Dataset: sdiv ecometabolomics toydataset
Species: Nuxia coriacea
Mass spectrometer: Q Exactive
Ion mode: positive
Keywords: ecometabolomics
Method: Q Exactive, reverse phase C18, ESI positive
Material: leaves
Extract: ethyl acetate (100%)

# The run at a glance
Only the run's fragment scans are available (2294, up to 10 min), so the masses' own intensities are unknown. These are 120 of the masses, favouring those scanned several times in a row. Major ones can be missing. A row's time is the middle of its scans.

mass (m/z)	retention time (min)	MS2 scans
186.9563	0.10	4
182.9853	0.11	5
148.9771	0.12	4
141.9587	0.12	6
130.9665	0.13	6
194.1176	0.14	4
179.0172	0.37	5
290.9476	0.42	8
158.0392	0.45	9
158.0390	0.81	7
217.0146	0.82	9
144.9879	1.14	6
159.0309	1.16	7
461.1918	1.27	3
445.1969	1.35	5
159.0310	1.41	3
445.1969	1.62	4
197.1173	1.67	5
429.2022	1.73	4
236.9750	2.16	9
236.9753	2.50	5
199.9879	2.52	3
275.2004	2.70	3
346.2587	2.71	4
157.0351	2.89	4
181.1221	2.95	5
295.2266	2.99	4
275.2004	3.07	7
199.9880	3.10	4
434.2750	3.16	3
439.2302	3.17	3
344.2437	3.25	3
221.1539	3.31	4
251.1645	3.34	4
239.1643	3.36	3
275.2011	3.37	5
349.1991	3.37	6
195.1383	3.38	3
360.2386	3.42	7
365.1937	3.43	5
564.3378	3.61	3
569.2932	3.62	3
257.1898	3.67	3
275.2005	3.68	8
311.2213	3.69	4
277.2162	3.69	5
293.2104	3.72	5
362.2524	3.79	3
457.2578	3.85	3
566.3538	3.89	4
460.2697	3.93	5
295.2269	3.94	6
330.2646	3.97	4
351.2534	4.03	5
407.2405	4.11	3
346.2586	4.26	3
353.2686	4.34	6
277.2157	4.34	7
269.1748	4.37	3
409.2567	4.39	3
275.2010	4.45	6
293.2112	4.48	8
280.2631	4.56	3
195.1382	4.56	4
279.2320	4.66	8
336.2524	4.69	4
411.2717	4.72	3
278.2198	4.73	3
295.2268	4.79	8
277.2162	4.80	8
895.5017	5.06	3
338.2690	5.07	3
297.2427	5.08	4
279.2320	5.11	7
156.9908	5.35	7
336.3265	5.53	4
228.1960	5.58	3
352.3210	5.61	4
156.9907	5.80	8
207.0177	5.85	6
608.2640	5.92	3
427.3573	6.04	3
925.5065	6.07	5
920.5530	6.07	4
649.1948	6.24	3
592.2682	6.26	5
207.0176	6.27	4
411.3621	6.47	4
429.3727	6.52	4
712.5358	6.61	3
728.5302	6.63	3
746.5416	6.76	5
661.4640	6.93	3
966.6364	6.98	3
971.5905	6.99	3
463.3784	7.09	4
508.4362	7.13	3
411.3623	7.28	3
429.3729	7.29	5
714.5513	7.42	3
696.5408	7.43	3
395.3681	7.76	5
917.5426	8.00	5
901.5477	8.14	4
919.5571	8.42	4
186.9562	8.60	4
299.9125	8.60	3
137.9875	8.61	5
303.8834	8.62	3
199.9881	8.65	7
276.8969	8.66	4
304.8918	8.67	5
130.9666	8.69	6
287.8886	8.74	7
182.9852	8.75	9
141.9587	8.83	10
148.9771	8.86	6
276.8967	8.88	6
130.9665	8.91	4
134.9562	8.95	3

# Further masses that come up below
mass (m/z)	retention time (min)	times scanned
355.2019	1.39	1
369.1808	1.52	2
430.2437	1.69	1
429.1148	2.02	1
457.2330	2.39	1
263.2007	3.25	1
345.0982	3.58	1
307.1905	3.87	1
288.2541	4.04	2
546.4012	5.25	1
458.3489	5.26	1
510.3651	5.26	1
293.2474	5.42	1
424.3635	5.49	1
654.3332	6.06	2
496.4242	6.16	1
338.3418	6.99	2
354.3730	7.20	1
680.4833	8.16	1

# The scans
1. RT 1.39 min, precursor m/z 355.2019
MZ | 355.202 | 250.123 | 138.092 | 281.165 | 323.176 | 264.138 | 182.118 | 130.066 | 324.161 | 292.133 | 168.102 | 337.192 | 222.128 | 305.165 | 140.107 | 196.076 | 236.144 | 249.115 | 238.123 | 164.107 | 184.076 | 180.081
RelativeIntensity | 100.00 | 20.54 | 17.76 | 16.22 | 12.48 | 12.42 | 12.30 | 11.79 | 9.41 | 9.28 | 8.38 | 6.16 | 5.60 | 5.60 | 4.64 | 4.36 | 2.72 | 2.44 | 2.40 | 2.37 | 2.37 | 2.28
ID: Putatively Tabernaemontanine (C21H26N2O3, [M+H]+): CCC1CN(C)C2Cc3c([nH]c4ccccc34)C(=O)CC1C2C(=O)OC. Class: Vobasan alkaloids.
Assigned peaks: 355.202: C21H27N2O3+ precursor; 337.192: C21H25N2O2+; 324.161: C20H22NO3+; 323.176: C20H23N2O2+; 305.165: C20H21N2O+; 281.165: C18H21N2O+; 264.138: C18H18NO+; 250.123: C17H16NO+; 249.115: C17H15NO+•; 238.123: C16H16NO+; 236.144: C17H18N+; 222.128: C16H16N+; 196.076: C13H10NO+; 184.076: C12H10NO+; 182.118: C10H16NO2+; 180.081: C13H10N+; 168.102: C9H14NO2+; 164.107: C10H14NO+; 140.107: C8H14NO+; 138.092: C8H12NO+; 130.066: C9H8N+ indolylmethyl (quinolinium)

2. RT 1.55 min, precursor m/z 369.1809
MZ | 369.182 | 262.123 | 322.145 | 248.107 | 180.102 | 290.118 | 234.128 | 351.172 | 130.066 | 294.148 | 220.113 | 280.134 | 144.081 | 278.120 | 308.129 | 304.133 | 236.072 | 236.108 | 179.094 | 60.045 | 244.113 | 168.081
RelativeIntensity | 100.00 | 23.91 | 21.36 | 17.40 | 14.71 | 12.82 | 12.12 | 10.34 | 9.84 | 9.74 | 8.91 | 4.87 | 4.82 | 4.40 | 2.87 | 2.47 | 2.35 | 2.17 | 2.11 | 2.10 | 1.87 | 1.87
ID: Level 2: C21H24N2O4 | [M+H]+ | C12Cc3c([nH]c4ccccc34)C(=O)CC(C(=CC)C[N+]1(C)[O-])C2C(=O)OC. Compound class: Alkaloids and derivatives > Vobasan alkaloids.
Assigned peaks: 369.182: C21H25N2O4+ precursor; 351.172: C21H23N2O3+; 322.145: C20H20NO3+; 308.129: C19H18NO3+; 304.133: C20H18NO2+; 290.118: C19H16NO2+; 280.134: C18H18NO2+; 278.120: C18H16NO2+; 262.123: C18H16NO+; 248.107: C17H14NO+; 244.113: C18H14N+; 236.108: C16H14NO+; 236.072: C15H10NO2+; 234.128: C17H16N+; 220.113: C16H14N+; 180.102: C10H14NO2+; 168.081: C12H10N+; 144.081: C10H10N+; 130.066: C9H8N+ indolylmethyl (quinolinium)

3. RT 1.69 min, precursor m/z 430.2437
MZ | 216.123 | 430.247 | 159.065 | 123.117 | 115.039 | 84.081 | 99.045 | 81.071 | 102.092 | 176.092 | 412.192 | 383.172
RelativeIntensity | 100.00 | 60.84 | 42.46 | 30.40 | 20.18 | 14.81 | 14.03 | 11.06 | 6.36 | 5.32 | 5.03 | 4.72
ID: [M+H]+ of C21H35NO8, probably COC(=O)CCC(=O)OCCN1C(C)(C)CC(OC(=O)CCC(=O)OC)CC1(C)C. Estimated probability 0.77. Class: Carboxylic acids and derivatives.
Assigned peaks: 430.247: C21H36NO8+ precursor; 216.123: C10H18NO4+; 176.092: C7H14NO4+; 159.065: C7H11O4+ (*CCOC(=O)CCC(=O)OC); 123.117: C9H15+; 115.039: C5H7O3+ (*C(=O)CCC(=O)OC); 102.092: C5H12NO+; 99.045: C5H7O2+; 84.081: C5H10N+ tetrahydropyridinium (piperidine type); 81.071: C6H9+
Candidates for C21H35NO8 [M+H]+, with the chance of each: COC(=O)CCC(=O)OCCN1C(C)(C)CC(OC(=O)CCC(=O)OC)CC1(C)C 0.77; other 0.23

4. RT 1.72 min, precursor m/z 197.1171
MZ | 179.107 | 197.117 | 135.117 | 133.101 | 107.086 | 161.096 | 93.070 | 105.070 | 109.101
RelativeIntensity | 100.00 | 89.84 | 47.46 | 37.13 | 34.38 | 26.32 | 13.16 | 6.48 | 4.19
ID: Loliolide, C11H16O3, [M+H]+, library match (level 2). SMILES CC1(C)CC(O)CC2(C)OC(=O)C=C12. (Benzofurans).
Assigned peaks: 197.117: C11H17O3+ precursor; 179.107: C11H15O2+; 161.096: C11H13O+; 135.117: C10H15+; 133.101: C10H13+; 109.101: C8H13+; 107.086: C8H11+; 105.070: C8H9+; 93.070: C7H9+

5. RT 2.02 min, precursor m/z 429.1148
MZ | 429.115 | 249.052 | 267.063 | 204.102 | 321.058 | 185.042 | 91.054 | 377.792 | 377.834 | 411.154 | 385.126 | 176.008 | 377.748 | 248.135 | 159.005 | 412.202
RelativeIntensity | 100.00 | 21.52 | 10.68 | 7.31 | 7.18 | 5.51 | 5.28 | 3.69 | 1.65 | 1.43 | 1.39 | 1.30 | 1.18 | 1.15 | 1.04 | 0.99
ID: Likely trichocarpin, O=C(OCc1ccccc1)c1cc(O)ccc1OC1OC(CO)C(O)C(O)C1O or a close isomer (C20H22O9, [M+Na]+). Estimated probability 0.77.
Assigned peaks: 429.115: C20H22NaO9+ precursor; 385.126: C19H22NaO7+; 321.058: C13H14NaO8+; 267.063: C14H12NaO4+; 249.052: C14H10NaO3+; 185.042: C6H10NaO5+; 159.005: C7H4NaO3+; 91.054: C7H7+

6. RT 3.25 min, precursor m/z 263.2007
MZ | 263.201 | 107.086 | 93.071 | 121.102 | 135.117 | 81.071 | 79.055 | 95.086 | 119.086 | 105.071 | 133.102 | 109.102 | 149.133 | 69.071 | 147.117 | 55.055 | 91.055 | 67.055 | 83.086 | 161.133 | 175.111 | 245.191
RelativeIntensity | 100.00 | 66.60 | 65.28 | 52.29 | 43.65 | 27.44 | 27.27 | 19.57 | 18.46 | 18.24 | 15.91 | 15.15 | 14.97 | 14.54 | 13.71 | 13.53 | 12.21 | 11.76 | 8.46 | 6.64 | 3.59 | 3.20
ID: Tentatively the lipid FA 17:3;O (C17H28O3, [M+H-H2O]+). Estimated probability 0.56.
Assigned peaks: 263.201: C17H27O2+ precursor; 245.191: C17H25O+; 161.133: C12H17+; 149.133: C11H17+; 147.117: C11H15+; 135.117: C10H15+; 133.102: C10H13+; 121.102: C9H13+; 119.086: C9H11+; 109.102: C8H13+; 107.086: C8H11+; 105.071: C8H9+; 95.086: C7H11+; 93.071: C7H9+; 91.055: C7H7+; 83.086: C6H11+; 81.071: C6H9+; 79.055: C6H7+; 69.071: C5H9+; 67.055: C5H7+; 55.055: C4H7+

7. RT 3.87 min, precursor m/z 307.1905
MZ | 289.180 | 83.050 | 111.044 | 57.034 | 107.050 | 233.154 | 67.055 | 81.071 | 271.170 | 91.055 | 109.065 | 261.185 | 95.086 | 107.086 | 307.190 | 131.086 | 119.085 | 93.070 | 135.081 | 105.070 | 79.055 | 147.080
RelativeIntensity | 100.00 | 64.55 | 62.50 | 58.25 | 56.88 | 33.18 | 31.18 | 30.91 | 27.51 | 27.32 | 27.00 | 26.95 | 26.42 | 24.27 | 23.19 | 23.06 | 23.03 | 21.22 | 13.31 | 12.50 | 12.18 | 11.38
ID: Tentatively the lipid FA 18:5;O2 (C18H26O4, [M+H]+). Estimated probability 0.51.
Assigned peaks: 307.190: C18H27O4+ precursor; 289.180: C18H25O3+; 271.170: C18H23O2+; 261.185: C17H25O2+; 233.154: C15H21O2+; 135.081: C9H11O+; 131.086: C10H11+; 119.085: C9H11+; 111.044: C6H7O2+; 109.065: C7H9O+; 107.086: C8H11+; 107.050: C7H7O+; 105.070: C8H9+; 95.086: C7H11+; 93.070: C7H9+; 91.055: C7H7+; 83.050: C5H7O+; 81.071: C6H9+; 79.055: C6H7+; 67.055: C5H7+; 57.034: C3H5O+

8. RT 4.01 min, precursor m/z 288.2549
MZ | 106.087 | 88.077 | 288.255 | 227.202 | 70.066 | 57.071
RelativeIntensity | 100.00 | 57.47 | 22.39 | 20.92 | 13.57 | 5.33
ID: Neutral formula C16H33NO3 ([M+H]+); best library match Lauryl diethanolamide, SMILES CCCCCCCCCCCC(=O)N(CCO)CCO. The spectrum does not place double bonds or branches. Class: Lipids and lipid-like molecules / Fatty Acyls.
Assigned peaks: 288.255: C16H34NO3+ precursor; 227.202: C14H27O2+; 106.087: C4H12NO2+; 88.077: C4H10NO+; 70.066: C4H8N+

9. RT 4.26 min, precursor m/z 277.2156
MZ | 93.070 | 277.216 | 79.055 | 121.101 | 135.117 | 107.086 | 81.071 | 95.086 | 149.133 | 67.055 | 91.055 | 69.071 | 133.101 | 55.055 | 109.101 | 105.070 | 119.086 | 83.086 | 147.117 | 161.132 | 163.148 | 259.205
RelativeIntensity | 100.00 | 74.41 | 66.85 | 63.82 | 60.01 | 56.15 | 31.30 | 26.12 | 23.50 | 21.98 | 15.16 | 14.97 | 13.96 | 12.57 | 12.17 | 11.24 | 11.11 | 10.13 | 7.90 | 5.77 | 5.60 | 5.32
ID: Lipid FA 18:3;O (C18H30O3, [M+H-H2O]+), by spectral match. Belongs to fatty acid.
Assigned peaks: 277.216: C18H29O2+ precursor; 259.205: C18H27O+; 163.148: C12H19+; 149.133: C11H17+; 147.117: C11H15+; 135.117: C10H15+; 133.101: C10H13+; 121.101: C9H13+; 119.086: C9H11+; 109.101: C8H13+; 107.086: C8H11+; 105.070: C8H9+; 95.086: C7H11+; 93.070: C7H9+; 91.055: C7H7+; 83.086: C6H11+; 81.071: C6H9+; 79.055: C6H7+; 69.071: C5H9+; 67.055: C5H7+; 55.055: C4H7+

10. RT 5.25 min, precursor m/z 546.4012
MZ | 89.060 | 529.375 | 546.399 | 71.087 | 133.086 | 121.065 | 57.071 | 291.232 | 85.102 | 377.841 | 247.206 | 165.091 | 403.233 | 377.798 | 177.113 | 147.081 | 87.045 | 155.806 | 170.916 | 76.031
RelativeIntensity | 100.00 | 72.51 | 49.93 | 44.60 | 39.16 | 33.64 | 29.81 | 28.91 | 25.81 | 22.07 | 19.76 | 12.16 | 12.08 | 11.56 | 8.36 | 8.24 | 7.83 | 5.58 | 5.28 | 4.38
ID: Tentatively CCCCCCCCCc1ccc(OCCOCCOCCOCCOCCOCCOCCO)cc1 (C29H52O8, [M+NH4]+). Estimated probability 0.55. Class: Phenol ethers.
Assigned peaks: 546.399: C29H56NO8+ precursor; 529.375: C29H53O8+; 403.233: C20H35O8+; 291.232: C19H31O2+; 247.206: C17H27O+; 165.091: C10H13O2+; 147.081: C10H11O+; 121.065: C8H9O+; 87.045: C4H7O2+; 85.102: C6H13+; 71.087: C5H11+; 57.071: C4H9+
Candidates for C29H52O8 [M+NH4]+, with the chance of each: CCCCCCCCCc1ccc(OCCOCCOCCOCCOCCOCCOCCO)cc1 0.55; CCCCCCC(C)(C)c1ccc(OCCOCCOCCOCCOCCOCCOCCO)cc1 0.09; CCC(C)CCC(CC)c1ccc(OCCOCCOCCOCCOCCOCCOCCO)cc1 0.04; other 0.32

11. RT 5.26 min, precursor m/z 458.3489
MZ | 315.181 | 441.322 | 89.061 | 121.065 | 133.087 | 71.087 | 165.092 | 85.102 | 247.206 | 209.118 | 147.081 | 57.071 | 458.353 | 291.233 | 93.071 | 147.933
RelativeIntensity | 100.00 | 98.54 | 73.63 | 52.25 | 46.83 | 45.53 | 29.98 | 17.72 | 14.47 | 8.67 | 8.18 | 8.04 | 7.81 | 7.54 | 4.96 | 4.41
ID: Tentatively CCCCCCC(C)(C)c1ccc(OCCOCCOCCOCCOCCO)cc1 or a related isomer (C25H44O6, [M+NH4]+). Estimated probability 0.52. Class: Benzene and substituted derivatives.
Assigned peaks: 458.353: C25H48NO6+ precursor; 441.322: C25H45O6+; 315.181: C16H27O6+; 247.206: C17H27O+; 209.118: C12H17O3+; 165.092: C10H13O2+; 147.081: C10H11O+; 121.065: C8H9O+; 93.071: C7H9+; 85.102: C6H13+; 71.087: C5H11+; 57.071: C4H9+
Candidates for C25H44O6 [M+NH4]+, with the chance of each: CCCCCCC(C)(C)c1ccc(OCCOCCOCCOCCOCCO)cc1 0.40; CCCCCCCCCc1ccc(OCCOCCOCCOCCOCCO)cc1 0.12; CCC(C)CCC(CC)c1ccc(OCCOCCOCCOCCOCCO)cc1 0.03; other 0.45

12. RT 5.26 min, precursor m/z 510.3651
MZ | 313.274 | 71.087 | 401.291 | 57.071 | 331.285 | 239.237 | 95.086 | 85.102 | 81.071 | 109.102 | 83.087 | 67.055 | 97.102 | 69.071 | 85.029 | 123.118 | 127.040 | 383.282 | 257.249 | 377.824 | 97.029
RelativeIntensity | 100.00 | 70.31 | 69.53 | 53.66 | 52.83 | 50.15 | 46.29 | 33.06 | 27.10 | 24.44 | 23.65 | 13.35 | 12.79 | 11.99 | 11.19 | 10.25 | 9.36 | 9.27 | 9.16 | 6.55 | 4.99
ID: Tentatively CCCCCCCCCCCCCCCC(=O)OCC1OC(OCC(O)CO)C(O)C(O)C1O or a related isomer (C25H48O9, [M+NH4]+). Estimated probability 0.51.
Assigned peaks: 401.291: C22H41O6+; 383.282: C22H39O5+; 331.285: C19H39O4+; 313.274: C19H37O3+; 257.249: C16H33O2+; 239.237: C16H31O+; 127.040: C6H7O3+; 123.118: C9H15+; 109.102: C8H13+; 97.102: C7H13+; 97.029: C5H5O2+; 95.086: C7H11+; 85.102: C6H13+; 85.029: C4H5O2+; 83.087: C6H11+; 81.071: C6H9+; 71.087: C5H11+; 69.071: C5H9+; 67.055: C5H7+; 57.071: C4H9+
Candidates for C25H48O9 [M+NH4]+, with the chance of each: CCCCCCCCCCCCCCCC(=O)OCC1OC(OCC(O)CO)C(O)C(O)C1O 0.23; other 0.77

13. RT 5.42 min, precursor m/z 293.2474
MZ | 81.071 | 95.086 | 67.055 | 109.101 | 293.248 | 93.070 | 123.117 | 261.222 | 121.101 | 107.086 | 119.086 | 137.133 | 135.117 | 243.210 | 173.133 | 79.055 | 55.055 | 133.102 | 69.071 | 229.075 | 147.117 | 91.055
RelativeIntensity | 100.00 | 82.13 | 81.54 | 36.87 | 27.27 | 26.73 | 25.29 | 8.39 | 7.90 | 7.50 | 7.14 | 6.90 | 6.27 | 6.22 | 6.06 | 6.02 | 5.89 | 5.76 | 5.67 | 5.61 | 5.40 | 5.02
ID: Tentatively the lipid FA 18:3 methyl ester (C19H32O2, [M+H]+). Estimated probability 0.54.
Assigned peaks: 293.248: C19H33O2+ precursor; 261.222: C18H29O+; 147.117: C11H15+; 137.133: C10H17+; 135.117: C10H15+; 133.102: C10H13+; 123.117: C9H15+; 121.101: C9H13+; 119.086: C9H11+; 109.101: C8H13+; 107.086: C8H11+; 95.086: C7H11+; 93.070: C7H9+; 91.055: C7H7+; 81.071: C6H9+; 79.055: C6H7+; 69.071: C5H9+; 67.055: C5H7+; 55.055: C4H7+

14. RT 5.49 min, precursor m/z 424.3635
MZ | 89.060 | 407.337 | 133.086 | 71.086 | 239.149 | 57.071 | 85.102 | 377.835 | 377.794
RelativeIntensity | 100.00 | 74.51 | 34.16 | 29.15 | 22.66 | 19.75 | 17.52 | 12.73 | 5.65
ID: Likely Laureth-5, CCCCCCCCCCCCOCCOCCOCCOCCOCCO or a close isomer (C22H46O6, [M+NH4]+). Estimated probability 0.75. Class: Organooxygen compounds.
Assigned peaks: 407.337: C22H47O6+; 239.149: C10H23O6+; 85.102: C6H13+; 71.086: C5H11+; 57.071: C4H9+

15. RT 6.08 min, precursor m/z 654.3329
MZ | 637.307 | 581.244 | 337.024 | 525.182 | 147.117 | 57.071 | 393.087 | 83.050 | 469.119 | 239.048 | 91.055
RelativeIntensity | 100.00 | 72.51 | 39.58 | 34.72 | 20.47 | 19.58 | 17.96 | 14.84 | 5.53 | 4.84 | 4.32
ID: Tentatively CC(C)(C)c1ccc(OP2(=O)OCC3(CO2)COP(=O)(Oc2ccc(C(C)(C)C)cc2C(C)(C)C)OC3)c(C(C)(C)C)c1 (C33H50O8P2, [M+NH4]+). Estimated probability 0.65. Class: Organic phosphoric acids and derivatives.
Assigned peaks: 637.307: C33H51O8P2+; 581.244: C29H43O8P2+; 525.182: C25H35O8P2+; 469.119: C21H27O8P2+; 393.087: C15H23O8P2+; 337.024: C11H15O8P2+; 239.048: C11H12O4P+; 147.117: C11H15+; 91.055: C7H7+; 83.050: C5H7O+; 57.071: C4H9+
Candidates for C33H50O8P2 [M+NH4]+, with the chance of each: CC(C)(C)c1ccc(OP2(=O)OCC3(CO2)COP(=O)(Oc2ccc(C(C)(C)C)cc2C(C)(C)C)OC3)c(C(C)(C)C)c1 0.65; other 0.35

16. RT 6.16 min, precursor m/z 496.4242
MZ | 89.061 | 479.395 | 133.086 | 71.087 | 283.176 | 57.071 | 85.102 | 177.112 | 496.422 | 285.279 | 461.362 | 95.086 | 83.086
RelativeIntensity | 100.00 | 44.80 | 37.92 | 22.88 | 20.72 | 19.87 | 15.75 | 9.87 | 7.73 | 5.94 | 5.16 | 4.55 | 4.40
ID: Tentatively 3,6,9,12,15,18-Hexaoxadotriacontan-1-ol, CCCCCCCCCCCCCCOCCOCCOCCOCCOCCOCCO or a related isomer (C26H54O7, [M+NH4]+). Estimated probability 0.58. Class: Organooxygen compounds.
Assigned peaks: 496.422: C26H58NO7+ precursor; 479.395: C26H55O7+; 283.176: C12H27O7+; 95.086: C7H11+; 85.102: C6H13+; 83.086: C6H11+; 71.087: C5H11+; 57.071: C4H9+

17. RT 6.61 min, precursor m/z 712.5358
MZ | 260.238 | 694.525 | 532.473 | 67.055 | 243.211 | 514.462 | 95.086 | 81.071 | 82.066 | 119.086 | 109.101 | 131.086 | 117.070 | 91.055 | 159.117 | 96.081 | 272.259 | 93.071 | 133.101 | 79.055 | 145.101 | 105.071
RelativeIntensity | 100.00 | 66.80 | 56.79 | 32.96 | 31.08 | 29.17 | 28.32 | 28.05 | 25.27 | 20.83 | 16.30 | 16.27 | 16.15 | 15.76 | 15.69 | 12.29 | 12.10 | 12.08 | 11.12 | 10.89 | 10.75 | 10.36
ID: Tentatively the lipid HexCer 34:3;O3 (C40H73NO9, [M+H]+). Estimated probability 0.60.
Assigned peaks: 694.525: C40H72NO8+; 532.473: C34H62NO3+; 514.462: C34H60NO2+; 272.259: C16H34NO2+; 260.238: C18H30N+; 243.211: C18H27+; 159.117: C12H15+; 145.101: C11H13+; 133.101: C10H13+; 131.086: C10H11+; 119.086: C9H11+; 117.070: C9H9+; 109.101: C8H13+; 105.071: C8H9+; 96.081: C6H10N+; 95.086: C7H11+; 93.071: C7H9+; 91.055: C7H7+; 82.066: C5H8N+; 81.071: C6H9+; 79.055: C6H7+; 67.055: C5H7+

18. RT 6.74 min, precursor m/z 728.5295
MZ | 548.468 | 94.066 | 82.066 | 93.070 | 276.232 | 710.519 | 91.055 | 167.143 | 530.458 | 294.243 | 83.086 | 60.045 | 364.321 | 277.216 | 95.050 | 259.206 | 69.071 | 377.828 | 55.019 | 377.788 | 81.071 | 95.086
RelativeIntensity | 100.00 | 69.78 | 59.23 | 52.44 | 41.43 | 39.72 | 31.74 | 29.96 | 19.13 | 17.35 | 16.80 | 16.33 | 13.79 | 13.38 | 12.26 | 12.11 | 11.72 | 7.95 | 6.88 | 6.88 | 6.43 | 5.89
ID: Tentatively the lipid HexCer 34:3;O4 (C40H73NO10, [M+H]+). Estimated probability 0.84.
Assigned peaks: 710.519: C40H72NO9+; 548.468: C34H62NO4+; 530.458: C34H60NO3+; 364.321: C23H42NO2+; 294.243: C18H32NO2+; 277.216: C18H29O2+; 276.232: C18H30NO+; 259.206: C18H27O+; 167.143: C11H19O+; 95.086: C7H11+; 95.050: C6H7O+; 94.066: C6H8N+; 93.070: C7H9+; 91.055: C7H7+; 83.086: C6H11+; 82.066: C5H8N+; 81.071: C6H9+; 69.071: C5H9+; 60.045: C2H6NO+; 55.019: C3H3O+

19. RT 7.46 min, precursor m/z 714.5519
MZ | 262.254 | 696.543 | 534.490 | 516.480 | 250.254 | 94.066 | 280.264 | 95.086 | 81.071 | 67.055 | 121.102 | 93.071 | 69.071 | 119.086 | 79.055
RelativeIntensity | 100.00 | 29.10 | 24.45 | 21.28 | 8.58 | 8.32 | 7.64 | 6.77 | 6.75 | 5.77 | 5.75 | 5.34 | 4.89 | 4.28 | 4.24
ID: Tentatively the lipid HexCer 34:2;O3 (C40H75NO9, [M+H]+). Estimated probability 0.62.
Assigned peaks: 696.543: C40H74NO8+; 534.490: C34H64NO3+; 516.480: C34H62NO2+; 280.264: C18H34NO+; 262.254: C18H32N+; 250.254: C17H32N+; 121.102: C9H13+; 119.086: C9H11+; 95.086: C7H11+; 94.066: C6H8N+; 93.071: C7H9+; 81.071: C6H9+; 79.055: C6H7+; 69.071: C5H9+; 67.055: C5H7+

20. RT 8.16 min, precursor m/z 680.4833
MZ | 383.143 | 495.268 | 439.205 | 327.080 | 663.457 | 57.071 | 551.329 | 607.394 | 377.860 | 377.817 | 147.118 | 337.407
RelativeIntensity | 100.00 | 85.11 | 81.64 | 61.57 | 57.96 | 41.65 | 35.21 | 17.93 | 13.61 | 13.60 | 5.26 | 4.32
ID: [M+NH4]+ of C42H63O4P, probably Tris(2,4-di-tert-butylphenyl)phosphate, CC(C)(C)c1ccc(OP(=O)(Oc2ccc(C(C)(C)C)cc2C(C)(C)C)Oc2ccc(C(C)(C)C)cc2C(C)(C)C)c(C(C)(C)C)c1. Estimated probability 0.82. Class: Organic phosphoric acids and derivatives.
Assigned peaks: 663.457: C42H64O4P+; 607.394: C38H56O4P+; 551.329: C34H48O4P+; 495.268: C30H40O4P+; 439.205: C26H32O4P+; 383.143: C22H24O4P+; 327.080: C18H16O4P+; 147.118: C11H15+; 57.071: C4H9+ (*C(C)(C)C)
Candidates for C42H63O4P [M+NH4]+, with the chance of each: Tris(2,4-di-tert-butylphenyl)phosphate, CC(C)(C)c1ccc(OP(=O)(Oc2ccc(C(C)(C)C)cc2C(C)(C)C)Oc2ccc(C(C)(C)C)cc2C(C)(C)C)c(C(C)(C)C)c1 0.82; other 0.18

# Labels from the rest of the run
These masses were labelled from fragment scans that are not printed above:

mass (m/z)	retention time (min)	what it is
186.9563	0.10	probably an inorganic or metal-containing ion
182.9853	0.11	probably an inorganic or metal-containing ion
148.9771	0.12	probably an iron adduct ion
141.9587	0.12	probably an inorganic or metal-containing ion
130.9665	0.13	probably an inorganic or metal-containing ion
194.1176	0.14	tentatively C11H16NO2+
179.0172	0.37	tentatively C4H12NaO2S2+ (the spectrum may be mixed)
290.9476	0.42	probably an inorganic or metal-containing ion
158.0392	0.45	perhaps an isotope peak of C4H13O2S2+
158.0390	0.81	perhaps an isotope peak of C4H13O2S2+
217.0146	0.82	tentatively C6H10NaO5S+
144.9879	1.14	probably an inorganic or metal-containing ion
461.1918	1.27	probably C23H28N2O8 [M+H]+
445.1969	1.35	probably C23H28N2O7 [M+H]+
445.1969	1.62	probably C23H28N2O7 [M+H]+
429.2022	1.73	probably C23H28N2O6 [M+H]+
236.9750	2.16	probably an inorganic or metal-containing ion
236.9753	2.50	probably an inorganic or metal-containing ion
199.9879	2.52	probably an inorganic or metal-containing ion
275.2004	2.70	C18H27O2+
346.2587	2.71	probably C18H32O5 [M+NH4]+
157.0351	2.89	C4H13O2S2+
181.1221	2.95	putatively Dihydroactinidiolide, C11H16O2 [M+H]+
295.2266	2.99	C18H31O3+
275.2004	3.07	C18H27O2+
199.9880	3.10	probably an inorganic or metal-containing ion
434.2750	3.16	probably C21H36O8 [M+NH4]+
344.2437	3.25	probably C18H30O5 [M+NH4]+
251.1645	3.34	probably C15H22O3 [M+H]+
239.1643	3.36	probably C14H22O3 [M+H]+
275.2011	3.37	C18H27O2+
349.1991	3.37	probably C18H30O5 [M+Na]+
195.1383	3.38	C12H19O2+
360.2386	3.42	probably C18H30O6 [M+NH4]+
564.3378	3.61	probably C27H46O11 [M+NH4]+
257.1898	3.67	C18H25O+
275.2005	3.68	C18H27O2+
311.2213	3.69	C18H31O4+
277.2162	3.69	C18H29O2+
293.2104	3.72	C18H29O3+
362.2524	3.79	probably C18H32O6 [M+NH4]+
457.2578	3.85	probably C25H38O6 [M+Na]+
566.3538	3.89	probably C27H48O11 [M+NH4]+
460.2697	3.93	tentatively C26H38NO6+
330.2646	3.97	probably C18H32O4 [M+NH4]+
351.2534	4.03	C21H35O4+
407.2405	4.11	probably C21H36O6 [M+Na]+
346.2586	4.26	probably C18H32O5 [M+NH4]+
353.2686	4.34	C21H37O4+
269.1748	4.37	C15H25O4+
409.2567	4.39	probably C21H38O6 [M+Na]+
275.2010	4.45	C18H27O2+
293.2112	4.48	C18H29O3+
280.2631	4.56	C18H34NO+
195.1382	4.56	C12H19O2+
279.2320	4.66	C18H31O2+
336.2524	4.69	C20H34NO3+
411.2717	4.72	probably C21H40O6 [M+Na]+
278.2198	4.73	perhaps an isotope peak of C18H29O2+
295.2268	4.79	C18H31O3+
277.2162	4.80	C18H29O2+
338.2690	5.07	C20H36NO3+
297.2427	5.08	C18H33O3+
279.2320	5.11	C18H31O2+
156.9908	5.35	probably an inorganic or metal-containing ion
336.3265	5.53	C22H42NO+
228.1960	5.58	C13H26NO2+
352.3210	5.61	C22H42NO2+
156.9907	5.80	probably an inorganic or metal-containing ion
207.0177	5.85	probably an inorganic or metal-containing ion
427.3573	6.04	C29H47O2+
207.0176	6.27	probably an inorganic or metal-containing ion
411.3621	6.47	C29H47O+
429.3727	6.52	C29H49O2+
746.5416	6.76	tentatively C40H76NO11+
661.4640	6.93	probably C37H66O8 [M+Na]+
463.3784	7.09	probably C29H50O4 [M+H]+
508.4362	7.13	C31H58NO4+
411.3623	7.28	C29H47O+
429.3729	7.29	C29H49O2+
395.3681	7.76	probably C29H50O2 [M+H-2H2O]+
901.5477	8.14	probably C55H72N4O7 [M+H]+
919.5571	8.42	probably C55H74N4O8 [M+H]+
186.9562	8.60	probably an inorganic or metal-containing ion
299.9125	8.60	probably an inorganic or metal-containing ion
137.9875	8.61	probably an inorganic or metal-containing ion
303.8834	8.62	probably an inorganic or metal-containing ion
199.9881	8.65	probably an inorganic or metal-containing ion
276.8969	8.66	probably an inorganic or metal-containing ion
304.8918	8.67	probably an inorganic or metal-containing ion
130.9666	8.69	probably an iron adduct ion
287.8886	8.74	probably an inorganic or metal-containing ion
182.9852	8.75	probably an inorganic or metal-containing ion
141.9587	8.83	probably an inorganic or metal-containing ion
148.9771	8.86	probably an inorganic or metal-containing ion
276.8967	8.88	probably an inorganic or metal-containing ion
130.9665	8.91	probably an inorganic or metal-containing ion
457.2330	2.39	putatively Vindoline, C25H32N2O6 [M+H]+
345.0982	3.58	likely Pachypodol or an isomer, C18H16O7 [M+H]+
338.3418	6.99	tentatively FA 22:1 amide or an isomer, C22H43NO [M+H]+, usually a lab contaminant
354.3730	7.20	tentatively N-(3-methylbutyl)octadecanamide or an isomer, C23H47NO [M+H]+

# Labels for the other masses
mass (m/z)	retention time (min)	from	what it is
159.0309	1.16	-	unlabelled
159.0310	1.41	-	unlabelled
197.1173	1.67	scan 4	putatively Loliolide, C11H16O3 [M+H]+
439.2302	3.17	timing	probably [M+Na]+ of the molecule that gives 434.2750 (C21H36O8)
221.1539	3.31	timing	probably [M+H-H2O]+ of the molecule that gives 239.1643 (C14H22O3)
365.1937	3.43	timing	probably [M+Na]+ of the molecule that gives 360.2386 (C18H30O6)
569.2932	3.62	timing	probably [M+Na]+ of the molecule that gives 564.3378 (C27H46O11)
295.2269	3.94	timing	probably [M+H-H2O]+ of the molecule that gives 330.2646 (C18H32O4)
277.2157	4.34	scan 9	putatively FA 18:3;O, C18H30O3 [M+H-H2O]+
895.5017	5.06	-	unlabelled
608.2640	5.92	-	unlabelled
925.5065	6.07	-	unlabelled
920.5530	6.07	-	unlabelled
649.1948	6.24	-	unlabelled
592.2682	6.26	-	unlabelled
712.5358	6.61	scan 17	tentatively HexCer 34:3;O3, C40H73NO9 [M+H]+
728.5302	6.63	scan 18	tentatively HexCer 34:3;O4, C40H73NO10 [M+H]+
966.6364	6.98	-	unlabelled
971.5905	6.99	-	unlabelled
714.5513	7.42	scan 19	tentatively HexCer 34:2;O3, C40H75NO9 [M+H]+
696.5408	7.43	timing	probably [M+H-H2O]+ of the molecule that gives 714.5513 (tentatively HexCer 34:2;O3)
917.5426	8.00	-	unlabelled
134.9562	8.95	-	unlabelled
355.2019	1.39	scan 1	putatively Tabernaemontanine, C21H26N2O3 [M+H]+
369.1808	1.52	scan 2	putatively CC=C1C[N+](C)([O-])C2Cc3c([nH]c4ccccc34)C(=O)CC1C2C(=O)OC, C21H24N2O4 [M+H]+
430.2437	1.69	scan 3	likely COC(=O)CCC(=O)OCCN1C(C)(C)CC(OC(=O)CCC(=O)OC)CC1(C)C, C21H35NO8 [M+H]+, usually a lab contaminant
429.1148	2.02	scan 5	likely trichocarpin or an isomer, C20H22O9 [M+Na]+
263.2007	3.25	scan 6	tentatively FA 17:3;O, C17H28O3 [M+H-H2O]+
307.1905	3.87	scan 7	tentatively FA 18:5;O2, C18H26O4 [M+H]+
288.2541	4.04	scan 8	putatively Lauryl diethanolamide or an isomer, C16H33NO3 [M+H]+, usually a lab contaminant
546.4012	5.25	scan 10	tentatively CCCCCCCCCc1ccc(OCCOCCOCCOCCOCCOCCOCCO)cc1, C29H52O8 [M+NH4]+, usually a lab contaminant
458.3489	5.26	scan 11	tentatively CCCCCCC(C)(C)c1ccc(OCCOCCOCCOCCOCCO)cc1 or an isomer, C25H44O6 [M+NH4]+, usually a lab contaminant
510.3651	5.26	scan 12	tentatively CCCCCCCCCCCCCCCC(=O)OCC1OC(OCC(O)CO)C(O)C(O)C1O or an isomer, C25H48O9 [M+NH4]+
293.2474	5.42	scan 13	tentatively FA 18:3 methyl ester, C19H32O2 [M+H]+
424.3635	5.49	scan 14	likely Laureth-5 or an isomer, C22H46O6 [M+NH4]+, usually a lab contaminant
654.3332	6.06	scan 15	tentatively CC(C)(C)c1ccc(OP2(=O)OCC3(CO2)COP(=O)(Oc2ccc(C(C)(C)C)cc2C(C)(C)C)OC3)c(C(C)(C)C)c1, C33H50O8P2 [M+NH4]+, usually a lab contaminant
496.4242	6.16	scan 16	tentatively 3,6,9,12,15,18-Hexaoxadotriacontan-1-ol or an isomer, C26H54O7 [M+NH4]+, usually a lab contaminant
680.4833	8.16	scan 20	likely Tris(2,4-di-tert-butylphenyl)phosphate, C42H63O4P [M+NH4]+, usually a lab contaminant

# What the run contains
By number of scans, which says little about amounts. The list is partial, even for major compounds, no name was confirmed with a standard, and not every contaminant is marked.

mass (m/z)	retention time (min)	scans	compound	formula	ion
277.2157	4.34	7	putatively FA 18:3;O	C18H30O3	[M+H-H2O]+
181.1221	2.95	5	putatively Dihydroactinidiolide	C11H16O2	[M+H]+
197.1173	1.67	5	putatively Loliolide	C11H16O3	[M+H]+
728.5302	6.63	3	tentatively HexCer 34:3;O4	C40H73NO10	[M+H]+
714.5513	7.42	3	tentatively HexCer 34:2;O3	C40H75NO9	[M+H]+
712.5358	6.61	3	tentatively HexCer 34:3;O3	C40H73NO9	[M+H]+
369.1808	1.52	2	putatively CC=C1C[N+](C)([O-])C2Cc3c([nH]c4ccccc34)C(=O)CC1C2C(=O)OC	C21H24N2O4	[M+H]+
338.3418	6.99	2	tentatively FA 22:1 amide or an isomer, usually a lab contaminant	C22H43NO	[M+H]+
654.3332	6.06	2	tentatively CC(C)(C)c1ccc(OP2(=O)OCC3(CO2)COP(=O)(Oc2ccc(C(C)(C)C)cc2C(C)(C)C)OC3)c(C(C)(C)C)c1, usually a lab contaminant	C33H50O8P2	[M+NH4]+
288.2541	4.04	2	putatively Lauryl diethanolamide or an isomer, usually a lab contaminant	C16H33NO3	[M+H]+
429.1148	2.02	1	likely trichocarpin or an isomer	C20H22O9	[M+Na]+
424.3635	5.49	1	likely Laureth-5 or an isomer, usually a lab contaminant	C22H46O6	[M+NH4]+
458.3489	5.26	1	tentatively CCCCCCC(C)(C)c1ccc(OCCOCCOCCOCCOCCO)cc1 or an isomer, usually a lab contaminant	C25H44O6	[M+NH4]+
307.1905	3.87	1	tentatively FA 18:5;O2	C18H26O4	[M+H]+
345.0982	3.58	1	likely Pachypodol or an isomer	C18H16O7	[M+H]+
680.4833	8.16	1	likely Tris(2,4-di-tert-butylphenyl)phosphate, usually a lab contaminant	C42H63O4P	[M+NH4]+
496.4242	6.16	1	tentatively 3,6,9,12,15,18-Hexaoxadotriacontan-1-ol or an isomer, usually a lab contaminant	C26H54O7	[M+NH4]+
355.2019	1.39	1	putatively Tabernaemontanine	C21H26N2O3	[M+H]+
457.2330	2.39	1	putatively Vindoline	C25H32N2O6	[M+H]+
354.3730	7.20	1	tentatively N-(3-methylbutyl)octadecanamide or an isomer	C23H47NO	[M+H]+
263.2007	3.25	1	tentatively FA 17:3;O	C17H28O3	[M+H-H2O]+
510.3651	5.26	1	tentatively CCCCCCCCCCCCCCCC(=O)OCC1OC(OCC(O)CO)C(O)C(O)C1O or an isomer	C25H48O9	[M+NH4]+
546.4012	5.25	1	tentatively CCCCCCCCCc1ccc(OCCOCCOCCOCCOCCOCCOCCO)cc1, usually a lab contaminant	C29H52O8	[M+NH4]+
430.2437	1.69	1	likely COC(=O)CCC(=O)OCCN1C(C)(C)CC(OC(=O)CCC(=O)OC)CC1(C)C, usually a lab contaminant	C21H35NO8	[M+H]+
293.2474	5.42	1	tentatively FA 18:3 methyl ester	C19H32O2	[M+H]+